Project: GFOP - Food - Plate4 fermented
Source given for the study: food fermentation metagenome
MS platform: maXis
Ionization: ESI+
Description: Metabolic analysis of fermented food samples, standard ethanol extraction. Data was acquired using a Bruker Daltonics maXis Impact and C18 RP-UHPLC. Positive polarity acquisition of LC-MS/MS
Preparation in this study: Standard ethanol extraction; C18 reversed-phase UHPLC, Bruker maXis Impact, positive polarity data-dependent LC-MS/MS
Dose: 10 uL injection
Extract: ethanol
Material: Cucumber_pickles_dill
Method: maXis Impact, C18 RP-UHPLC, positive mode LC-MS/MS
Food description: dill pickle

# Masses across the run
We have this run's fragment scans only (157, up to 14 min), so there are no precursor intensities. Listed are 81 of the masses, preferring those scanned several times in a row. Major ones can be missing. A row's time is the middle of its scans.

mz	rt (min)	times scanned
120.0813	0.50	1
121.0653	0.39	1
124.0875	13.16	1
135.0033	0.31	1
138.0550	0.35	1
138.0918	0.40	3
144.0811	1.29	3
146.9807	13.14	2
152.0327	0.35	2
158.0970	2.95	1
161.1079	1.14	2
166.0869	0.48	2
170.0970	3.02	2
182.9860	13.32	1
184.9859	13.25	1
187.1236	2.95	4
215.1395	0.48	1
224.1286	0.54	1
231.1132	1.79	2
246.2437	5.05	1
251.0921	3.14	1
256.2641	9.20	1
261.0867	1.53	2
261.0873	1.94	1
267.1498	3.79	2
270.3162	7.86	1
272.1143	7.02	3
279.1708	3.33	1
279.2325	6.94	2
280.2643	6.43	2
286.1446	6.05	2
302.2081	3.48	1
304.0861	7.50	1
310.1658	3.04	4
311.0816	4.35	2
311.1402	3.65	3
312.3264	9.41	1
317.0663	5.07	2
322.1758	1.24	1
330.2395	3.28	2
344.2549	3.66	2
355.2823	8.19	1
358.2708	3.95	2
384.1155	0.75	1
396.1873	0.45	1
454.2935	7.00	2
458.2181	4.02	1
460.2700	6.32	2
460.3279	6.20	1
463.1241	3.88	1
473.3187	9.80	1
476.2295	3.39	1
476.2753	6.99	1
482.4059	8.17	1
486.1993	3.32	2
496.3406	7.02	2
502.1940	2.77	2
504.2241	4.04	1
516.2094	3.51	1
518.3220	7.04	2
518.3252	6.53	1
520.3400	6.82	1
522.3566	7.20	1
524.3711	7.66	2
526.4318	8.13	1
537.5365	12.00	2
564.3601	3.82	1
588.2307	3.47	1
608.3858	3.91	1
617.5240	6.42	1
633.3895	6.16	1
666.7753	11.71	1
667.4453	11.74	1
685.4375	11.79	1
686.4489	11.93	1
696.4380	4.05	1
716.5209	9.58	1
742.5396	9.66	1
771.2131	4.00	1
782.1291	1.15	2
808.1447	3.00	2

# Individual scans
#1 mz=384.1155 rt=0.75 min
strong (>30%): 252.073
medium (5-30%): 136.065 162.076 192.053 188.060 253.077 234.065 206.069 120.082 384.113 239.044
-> [M+H]+ of S-N6-succinyladenosine (C14H17N5O8); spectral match. C(CC(=O)O)(Nc1ncnc2c1ncn2C1OC(CO)C(O)C1O)C(=O)O. Class: Purine nucleosides.
Annotated peaks:
  162.076 C6H12NO4+
  192.053 C7H6N5O2+
  252.073 C9H10N5O4+ (*n1cnc2c(NC(CC(=O)O)C(=O)O)ncnc21)
  384.113 precursor

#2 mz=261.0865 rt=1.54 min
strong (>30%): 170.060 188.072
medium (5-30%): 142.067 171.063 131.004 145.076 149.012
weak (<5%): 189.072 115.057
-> [M+H]+ of C13H12N2O4; best candidate, uncertain: O=C(O)C1Cc2c([nH]c3ccccc23)C(C(=O)O)N1.
Candidates for C13H12N2O4 [M+H]+, with the chance of each:
  0.59 O=C(O)C1Cc2c([nH]c3ccccc23)C(C(=O)O)N1
  0.41 none of these
Annotated peaks:
  142.067 C10H8N+
  145.076 C9H9N2+
  170.060 C11H8NO+
  188.072 C11H10NO2+

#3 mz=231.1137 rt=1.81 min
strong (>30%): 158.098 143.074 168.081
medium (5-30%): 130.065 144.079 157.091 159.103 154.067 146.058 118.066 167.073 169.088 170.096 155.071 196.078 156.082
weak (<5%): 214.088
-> Tetrahydroharman-3-carboxylic acid, C13H14N2O2, [M+H]+, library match (level 2). SMILES CC1NC(C(=O)O)Cc2c1[nH]c1ccccc21. Belongs to Harmala alkaloids.
Annotated peaks:
  118.066 C8H8N+
  130.065 C9H8N+ indolylmethyl (quinolinium)
  143.074 C10H9N+•
  156.082 C11H10N+
  168.081 C12H10N+
  170.096 C12H12N+

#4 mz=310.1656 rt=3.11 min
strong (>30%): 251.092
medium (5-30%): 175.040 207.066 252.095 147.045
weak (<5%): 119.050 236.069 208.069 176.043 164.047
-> Sinapine, C16H24NO5, [M]+, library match (level 2). SMILES COc1cc(C=CC(=O)OCC[N+](C)(C)C)cc(OC)c1O. Belongs to Phenylpropanoids and polyketides > Cinnamic acids and derivatives.
Annotated peaks:
  119.050 C8H7O+
  147.045 C9H7O2+ coumaroyl acylium
  207.066 C11H11O4+ (*C(=O)C=Cc1cc(OC)c(O)c(OC)c1)
  251.092 C13H15O5+ (*CCOC(=O)C=Cc1cc(OC)c(O)c(OC)c1)

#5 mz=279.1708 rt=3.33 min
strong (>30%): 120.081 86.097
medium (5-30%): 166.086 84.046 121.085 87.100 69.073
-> Level 2: H-Leu-Phe-OH | C15H22N2O3 | [M+H]+ | CC(C)CC(N)C(=O)NC(Cc1ccccc1)C(=O)O Regioisomers cannot be ruled out by MS2. Compound class: Organic acids and derivatives > Carboxylic acids and derivatives.
Annotated peaks:
  86.097 C5H12N+
  120.081 C8H10N+
  166.086 C9H12NO2+

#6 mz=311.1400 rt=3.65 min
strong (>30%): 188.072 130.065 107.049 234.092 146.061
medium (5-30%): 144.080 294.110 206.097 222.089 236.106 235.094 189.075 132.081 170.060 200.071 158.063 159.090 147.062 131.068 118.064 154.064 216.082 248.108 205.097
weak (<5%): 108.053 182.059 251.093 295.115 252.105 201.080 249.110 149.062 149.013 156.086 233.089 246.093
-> [M+H]+ of C18H18N2O3; a weak lead is O=C(O)C(Cc1c[nH]c2ccccc12)NCc1ccc(O)cc1 or something close to it.
Candidates for C18H18N2O3 [M+H]+, with the chance of each:
  0.28 O=C(O)C(Cc1c[nH]c2ccccc12)NCc1ccc(O)cc1
  0.04 O=C(O)C(Cc1c[nH]c2ccccc12)NCc1ccccc1O
  0.68 none of these
Annotated peaks:
  107.049 C7H7O+
  130.065 C9H8N+
  132.081 C9H10N+
  144.080 C10H10N+
  146.061 C9H8NO+
  170.060 C11H8NO+
  188.072 C11H10NO2+
  200.071 C12H10NO2+
  205.097 C11H13N2O2+
  206.097 C15H12N+
  216.082 C16H10N+
  234.092 C16H12NO+
  248.108 C17H14NO+

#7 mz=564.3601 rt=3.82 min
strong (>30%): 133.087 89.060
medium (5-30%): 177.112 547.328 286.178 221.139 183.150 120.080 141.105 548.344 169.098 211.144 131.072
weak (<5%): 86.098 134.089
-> Best structure, with high confidence: dodecaethylene glycol, OCCOCCOCCOCCOCCOCCOCCOCCOCCOCCOCCOCCO (C24H50O13, [M+NH4]+). Likely class: Organooxygen compounds.
Candidates for C24H50O13 [M+NH4]+, with the chance of each:
  0.93 dodecaethylene glycol, OCCOCCOCCOCCOCCOCCOCCOCCOCCOCCOCCOCCO
  0.07 none of these
Annotated peaks:
  89.060 C4H9O2+ (*CCOCCO)
  133.087 C6H13O3+ (*CCOCCOCCO)
  177.112 C8H17O4+ (*CCOCCOCCOCCO)
  221.139 C10H21O5+ (*CCOCCOCCOCCOCCO)

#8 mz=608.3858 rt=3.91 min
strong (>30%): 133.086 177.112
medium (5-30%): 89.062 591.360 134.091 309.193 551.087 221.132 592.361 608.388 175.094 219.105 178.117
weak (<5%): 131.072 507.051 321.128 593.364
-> [M+NH4]+ of C26H54O14, probably HO-PEG13-OH, OCCOCCOCCOCCOCCOCCOCCOCCOCCOCCOCCOCCOCCO. Likely class: Organooxygen compounds.
Candidates for C26H54O14 [M+NH4]+, with the chance of each:
  0.82 HO-PEG13-OH, OCCOCCOCCOCCOCCOCCOCCOCCOCCOCCOCCOCCOCCO
  0.18 none of these
Annotated peaks:
  133.086 C6H13O3+ (*CCOCCOCCO)
  177.112 C8H17O4+ (*CCOCCOCCOCCO)
  221.132 C17H17+
  309.193 C14H29O7+ (*CCOCCOCCOCCOCCOCCOCCO)
  591.360 C26H55O14+
  608.388 precursor

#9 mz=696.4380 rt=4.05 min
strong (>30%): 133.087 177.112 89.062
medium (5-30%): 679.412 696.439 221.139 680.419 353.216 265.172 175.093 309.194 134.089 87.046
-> [M+NH4]+ of C30H62O16, probably HO-PEG15-OH, OCCOCCOCCOCCOCCOCCOCCOCCOCCOCCOCCOCCOCCOCCOCCO. Likely class: Organooxygen compounds.
Candidates for C30H62O16 [M+NH4]+, with the chance of each:
  0.75 HO-PEG15-OH, OCCOCCOCCOCCOCCOCCOCCOCCOCCOCCOCCOCCOCCOCCOCCO
  0.25 none of these
Annotated peaks:
  133.087 C6H13O3+ (*CCOCCOCCO)
  177.112 C8H17O4+ (*CCOCCOCCOCCO)
  221.139 C10H21O5+ (*CCOCCOCCOCCOCCO)
  679.412 C30H63O16+
  696.439 precursor

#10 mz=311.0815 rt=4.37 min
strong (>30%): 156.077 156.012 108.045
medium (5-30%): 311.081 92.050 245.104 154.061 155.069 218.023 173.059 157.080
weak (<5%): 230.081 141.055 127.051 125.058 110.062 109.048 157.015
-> [M+H]+ of C12H14N4O4S, probably Sulfadimethoxine, COc1cc(NS(=O)(=O)c2ccc(N)cc2)nc(OC)n1. Likely class: Benzene and substituted derivatives.
Candidates for C12H14N4O4S [M+H]+, with the chance of each:
  0.79 Sulfadimethoxine, COc1cc(NS(=O)(=O)c2ccc(N)cc2)nc(OC)n1
  0.09 sulphamoprine, COc1cc(OC)nc(NS(=O)(=O)c2ccc(N)cc2)n1
  0.05 Sulfadoxine, COc1ncnc(NS(=O)(=O)c2ccc(N)cc2)c1OC
  0.07 none of these
Annotated peaks:
  92.050 C6H6N+ (*c1ccc(N)cc1)
  108.045 C6H6NO+
  141.055 C7H9O3+
  154.061 C6H8N3O2+ (*Nc1cc(OC)nc(OC)n1)
  156.012 C6H6NO2S+ (*S(=O)(=O)c1ccc(N)cc1)
  156.077 C6H10N3O2+ (*Nc1cc(OC)nc(OC)n1)
  218.023 C6H8N3O4S+ (*S(=O)(=O)Nc1cc(OC)nc(OC)n1)
  245.104 C12H13N4O2+
  311.081 precursor

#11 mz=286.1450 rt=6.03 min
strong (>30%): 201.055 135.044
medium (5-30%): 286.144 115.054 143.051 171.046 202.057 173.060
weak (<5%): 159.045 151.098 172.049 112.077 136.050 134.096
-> [M+H]+, C17H19NO3, O=C(C=CC=Cc1ccc2c(c1)OCO2)N1CCCCC1, Piperine [level 2] Regioisomers cannot be ruled out by MS2. Class: Alkaloids and derivatives.
Annotated peaks:
  115.054 C9H7+
  135.044 C8H7O2+
  143.051 C10H7O+
  159.045 C10H7O2+
  173.060 C11H9O2+ (*C=CC=Cc1ccc2c(c1)OCO2)
  201.055 C12H9O3+ (*C(=O)C=CC=Cc1ccc2c(c1)OCO2)
  286.144 precursor

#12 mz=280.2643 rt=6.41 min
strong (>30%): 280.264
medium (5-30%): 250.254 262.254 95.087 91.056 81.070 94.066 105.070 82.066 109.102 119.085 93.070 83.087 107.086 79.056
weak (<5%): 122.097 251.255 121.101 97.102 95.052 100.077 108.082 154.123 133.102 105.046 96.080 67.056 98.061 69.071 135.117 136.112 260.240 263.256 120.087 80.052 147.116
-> A weak lead: SPB 18:2;O2, C18H35NO2, [M+H-H2O]+.
Annotated peaks:
  69.071 C5H9+
  81.070 C6H9+
  82.066 C5H8N+
  93.070 C7H9+
  94.066 C6H8N+
  95.087 C7H11+
  97.102 C7H13+
  98.061 C5H8NO+
  105.070 C8H9+
  107.086 C8H11+
  109.102 C8H13+
  119.085 C9H11+
  121.101 C9H13+
  122.097 C8H12N+
  133.102 C10H13+
  135.117 C10H15+
  136.112 C9H14N+
  147.116 C11H15+
  154.123 C9H16NO+
  250.254 C17H32N+
  262.254 C18H32N+
  280.264 precursor

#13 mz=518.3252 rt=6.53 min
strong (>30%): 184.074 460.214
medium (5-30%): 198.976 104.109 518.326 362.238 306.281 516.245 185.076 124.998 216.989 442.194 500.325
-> LPC 18:3, C26H48NO7P, [M+H]+; lysophosphatidylcholine by its class-specific fragments. Double-bond position and branching are not determined.
Annotated peaks:
  184.074 C5H15NO4P+
  306.281 C20H36NO+
  518.326 precursor

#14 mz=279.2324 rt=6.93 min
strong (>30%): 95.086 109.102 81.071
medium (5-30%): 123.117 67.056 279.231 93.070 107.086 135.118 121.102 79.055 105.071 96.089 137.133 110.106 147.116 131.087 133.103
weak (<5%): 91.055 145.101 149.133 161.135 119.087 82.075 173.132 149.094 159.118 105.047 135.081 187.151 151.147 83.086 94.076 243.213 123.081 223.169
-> Likely the lipid FA 18:3 (C18H30O2, [M+H]+).
Annotated peaks:
  79.055 C6H7+
  81.071 C6H9+
  91.055 C7H7+
  93.070 C7H9+
  95.086 C7H11+
  105.071 C8H9+
  107.086 C8H11+
  109.102 C8H13+
  119.087 C9H11+
  121.102 C9H13+
  123.117 C9H15+
  131.087 C10H11+
  133.103 C10H13+
  135.118 C10H15+
  137.133 C10H17+
  145.101 C11H13+
  149.133 C11H17+
  279.231 precursor

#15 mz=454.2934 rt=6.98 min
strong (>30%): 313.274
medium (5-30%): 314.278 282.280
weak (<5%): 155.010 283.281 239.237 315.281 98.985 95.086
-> Level 3: LPE 16:0 | C21H44NO7P | [M+H]+.
Annotated peaks:
  155.010 C3H8O5P+
  282.280 C18H36NO+
  313.274 C19H37O3+

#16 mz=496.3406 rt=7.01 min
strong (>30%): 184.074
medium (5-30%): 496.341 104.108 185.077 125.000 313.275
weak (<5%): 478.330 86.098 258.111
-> Lipid: LPC 16:0 (C24H50NO7P, [M+H]+).
Annotated peaks:
  104.108 C5H14NO+
  125.000 C2H6O4P+
  184.074 C5H15NO4P+
  313.275 C19H37O3+
  478.330 C24H49NO6P+
  496.341 precursor

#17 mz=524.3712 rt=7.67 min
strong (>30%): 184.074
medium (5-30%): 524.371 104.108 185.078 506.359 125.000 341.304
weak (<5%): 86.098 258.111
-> [M+H]+ of LPC 18:0, C26H54NO7P (rule-based lipid annotation). Branching and the place of the chain on the backbone are not determined.
Annotated peaks:
  86.098 C5H12N+
  104.108 C5H14NO+
  125.000 C2H6O4P+
  184.074 C5H15NO4P+
  524.371 precursor

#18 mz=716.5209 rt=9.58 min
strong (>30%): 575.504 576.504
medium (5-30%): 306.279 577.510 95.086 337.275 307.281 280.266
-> PE 34:2, C39H74NO8P, [M+H]+; phosphatidylethanolamine by its class-specific fragments.
Annotated peaks:
  95.086 C7H11+
  306.279 C20H36NO+
  337.275 C21H37O3+
  575.504 C37H67O4+

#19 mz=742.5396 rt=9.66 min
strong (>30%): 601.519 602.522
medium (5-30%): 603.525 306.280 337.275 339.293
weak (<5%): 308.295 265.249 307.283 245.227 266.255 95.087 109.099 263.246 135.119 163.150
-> Lipid: PE 36:3 (C41H76NO8P, [M+H]+). Sum composition; the individual chains are not resolved.
Annotated peaks:
  306.280 C20H36NO+
  308.295 C20H38NO+
  337.275 C21H37O3+
  601.519 C39H69O4+

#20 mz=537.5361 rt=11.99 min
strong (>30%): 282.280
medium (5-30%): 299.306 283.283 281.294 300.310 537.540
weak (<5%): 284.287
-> [M+H]+ of C34H68N2O2; a weak lead is N-[2-(hexadecanoylamino)ethyl]hexadecanamide, CCCCCCCCCCCCCCCC(=O)NCCNC(=O)CCCCCCCCCCCCCCC or something close to it. Likely class: Fatty Acyls. This scan alone may not settle the call.
Annotated peaks:
  282.280 C18H36NO+
  299.306 C18H39N2O+
  537.540 precursor

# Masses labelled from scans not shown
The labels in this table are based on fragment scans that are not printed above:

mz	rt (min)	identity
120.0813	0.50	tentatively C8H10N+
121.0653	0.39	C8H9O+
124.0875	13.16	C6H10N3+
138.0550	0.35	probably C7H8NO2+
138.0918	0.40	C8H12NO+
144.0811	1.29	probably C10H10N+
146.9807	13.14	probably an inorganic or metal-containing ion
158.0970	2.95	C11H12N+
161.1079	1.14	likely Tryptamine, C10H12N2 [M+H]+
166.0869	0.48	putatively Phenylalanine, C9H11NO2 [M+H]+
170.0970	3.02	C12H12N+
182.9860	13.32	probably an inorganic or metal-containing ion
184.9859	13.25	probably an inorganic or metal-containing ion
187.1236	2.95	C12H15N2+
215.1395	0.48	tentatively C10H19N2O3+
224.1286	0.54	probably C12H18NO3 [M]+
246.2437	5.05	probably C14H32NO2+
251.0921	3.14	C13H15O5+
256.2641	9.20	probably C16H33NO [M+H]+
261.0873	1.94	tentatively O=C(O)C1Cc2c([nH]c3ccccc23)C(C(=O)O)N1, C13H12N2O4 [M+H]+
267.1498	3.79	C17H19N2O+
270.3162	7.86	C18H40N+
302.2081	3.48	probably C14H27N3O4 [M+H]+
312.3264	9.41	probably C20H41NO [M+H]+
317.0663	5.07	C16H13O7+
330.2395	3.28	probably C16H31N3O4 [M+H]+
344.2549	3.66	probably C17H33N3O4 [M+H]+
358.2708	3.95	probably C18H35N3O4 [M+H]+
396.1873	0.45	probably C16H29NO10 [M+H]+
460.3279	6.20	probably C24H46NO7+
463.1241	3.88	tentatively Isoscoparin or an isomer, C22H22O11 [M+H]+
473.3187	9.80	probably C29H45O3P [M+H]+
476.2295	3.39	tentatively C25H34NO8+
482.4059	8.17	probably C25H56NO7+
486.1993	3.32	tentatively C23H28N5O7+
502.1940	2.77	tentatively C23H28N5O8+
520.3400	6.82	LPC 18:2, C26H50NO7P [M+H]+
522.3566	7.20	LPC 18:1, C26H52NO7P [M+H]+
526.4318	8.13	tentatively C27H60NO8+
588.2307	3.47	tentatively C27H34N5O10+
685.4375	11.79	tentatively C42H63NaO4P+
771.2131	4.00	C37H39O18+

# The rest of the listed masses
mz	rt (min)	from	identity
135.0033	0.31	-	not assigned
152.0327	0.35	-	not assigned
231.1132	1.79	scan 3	putatively Tetrahydroharman-3-carboxylic acid, C13H14N2O2 [M+H]+
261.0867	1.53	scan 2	tentatively O=C(O)C1Cc2c([nH]c3ccccc23)C(C(=O)O)N1, C13H12N2O4 [M+H]+
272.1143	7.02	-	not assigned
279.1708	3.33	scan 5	putatively H-Leu-Phe-OH or an isomer, C15H22N2O3 [M+H]+
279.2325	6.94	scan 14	likely FA 18:3, C18H30O2 [M+H]+
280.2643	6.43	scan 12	tentatively SPB 18:2;O2, C18H35NO2 [M+H-H2O]+
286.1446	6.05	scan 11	putatively Piperine, C17H19NO3 [M+H]+
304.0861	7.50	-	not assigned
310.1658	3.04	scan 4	putatively Sinapine, C16H24NO5 [M]+
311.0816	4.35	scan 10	likely Sulfadimethoxine, C12H14N4O4S [M+H]+, often an added standard
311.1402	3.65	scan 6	tentatively O=C(O)C(Cc1c[nH]c2ccccc12)NCc1ccc(O)cc1 or an isomer, C18H18N2O3 [M+H]+
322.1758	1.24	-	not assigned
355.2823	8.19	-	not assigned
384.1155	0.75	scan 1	putatively S-N6-succinyladenosine, C14H17N5O8 [M+H]+
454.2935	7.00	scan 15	LPE 16:0, C21H44NO7P [M+H]+
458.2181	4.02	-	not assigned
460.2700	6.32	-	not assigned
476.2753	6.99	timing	probably [M+Na]+ of the molecule that gives 454.2935 (LPE 16:0)
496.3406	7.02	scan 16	LPC 16:0, C24H50NO7P [M+H]+
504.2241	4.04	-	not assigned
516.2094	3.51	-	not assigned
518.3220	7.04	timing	probably [M+Na]+ of the molecule that gives 496.3406 (LPC 16:0)
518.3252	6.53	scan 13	LPC 18:3, C26H48NO7P [M+H]+
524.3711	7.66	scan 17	LPC 18:0, C26H54NO7P [M+H]+
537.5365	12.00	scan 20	tentatively N-[2-(hexadecanoylamino)ethyl]hexadecanamide or an isomer, C34H68N2O2 [M+H]+, usually a lab contaminant
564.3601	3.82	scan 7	dodecaethylene glycol, C24H50O13 [M+NH4]+, usually a lab contaminant
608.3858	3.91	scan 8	likely HO-PEG13-OH, C26H54O14 [M+NH4]+, usually a lab contaminant
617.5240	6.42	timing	probably [2M+Na]+ of the molecule that gives 280.2643 (tentatively SPB 18:2;O2)
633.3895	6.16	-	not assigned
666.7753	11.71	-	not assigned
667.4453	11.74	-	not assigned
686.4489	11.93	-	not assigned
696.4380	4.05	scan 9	likely HO-PEG15-OH, C30H62O16 [M+NH4]+, usually a lab contaminant
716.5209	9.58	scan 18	PE 34:2, C39H74NO8P [M+H]+
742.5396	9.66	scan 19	PE 36:3, C41H76NO8P [M+H]+
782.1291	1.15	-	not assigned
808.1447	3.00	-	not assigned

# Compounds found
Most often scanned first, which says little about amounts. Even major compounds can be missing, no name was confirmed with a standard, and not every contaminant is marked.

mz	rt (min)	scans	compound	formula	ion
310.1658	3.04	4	putatively Sinapine	C16H24NO5	[M]+
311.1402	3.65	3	tentatively O=C(O)C(Cc1c[nH]c2ccccc12)NCc1ccc(O)cc1 or an isomer	C18H18N2O3	[M+H]+
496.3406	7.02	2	LPC 16:0	C24H50NO7P	[M+H]+
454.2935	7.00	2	LPE 16:0	C21H44NO7P	[M+H]+
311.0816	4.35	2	likely Sulfadimethoxine, often an added standard	C12H14N4O4S	[M+H]+
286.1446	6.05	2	putatively Piperine	C17H19NO3	[M+H]+
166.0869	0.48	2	putatively Phenylalanine	C9H11NO2	[M+H]+
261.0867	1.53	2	tentatively O=C(O)C1Cc2c([nH]c3ccccc23)C(C(=O)O)N1	C13H12N2O4	[M+H]+
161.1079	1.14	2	likely Tryptamine	C10H12N2	[M+H]+
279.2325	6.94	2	likely FA 18:3	C18H30O2	[M+H]+
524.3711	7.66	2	LPC 18:0	C26H54NO7P	[M+H]+
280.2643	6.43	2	tentatively SPB 18:2;O2	C18H35NO2	[M+H-H2O]+
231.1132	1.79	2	putatively Tetrahydroharman-3-carboxylic acid	C13H14N2O2	[M+H]+
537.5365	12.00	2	tentatively N-[2-(hexadecanoylamino)ethyl]hexadecanamide or an isomer, usually a lab contaminant	C34H68N2O2	[M+H]+
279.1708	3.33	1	putatively H-Leu-Phe-OH or an isomer	C15H22N2O3	[M+H]+
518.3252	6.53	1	LPC 18:3	C26H48NO7P	[M+H]+
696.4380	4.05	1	likely HO-PEG15-OH, usually a lab contaminant	C30H62O16	[M+NH4]+
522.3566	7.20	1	LPC 18:1	C26H52NO7P	[M+H]+
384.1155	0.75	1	putatively S-N6-succinyladenosine	C14H17N5O8	[M+H]+
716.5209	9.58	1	PE 34:2	C39H74NO8P	[M+H]+
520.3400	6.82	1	LPC 18:2	C26H50NO7P	[M+H]+
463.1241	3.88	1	tentatively Isoscoparin or an isomer	C22H22O11	[M+H]+
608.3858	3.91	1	likely HO-PEG13-OH, usually a lab contaminant	C26H54O14	[M+NH4]+
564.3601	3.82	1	dodecaethylene glycol, usually a lab contaminant	C24H50O13	[M+NH4]+
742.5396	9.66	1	PE 36:3	C41H76NO8P	[M+H]+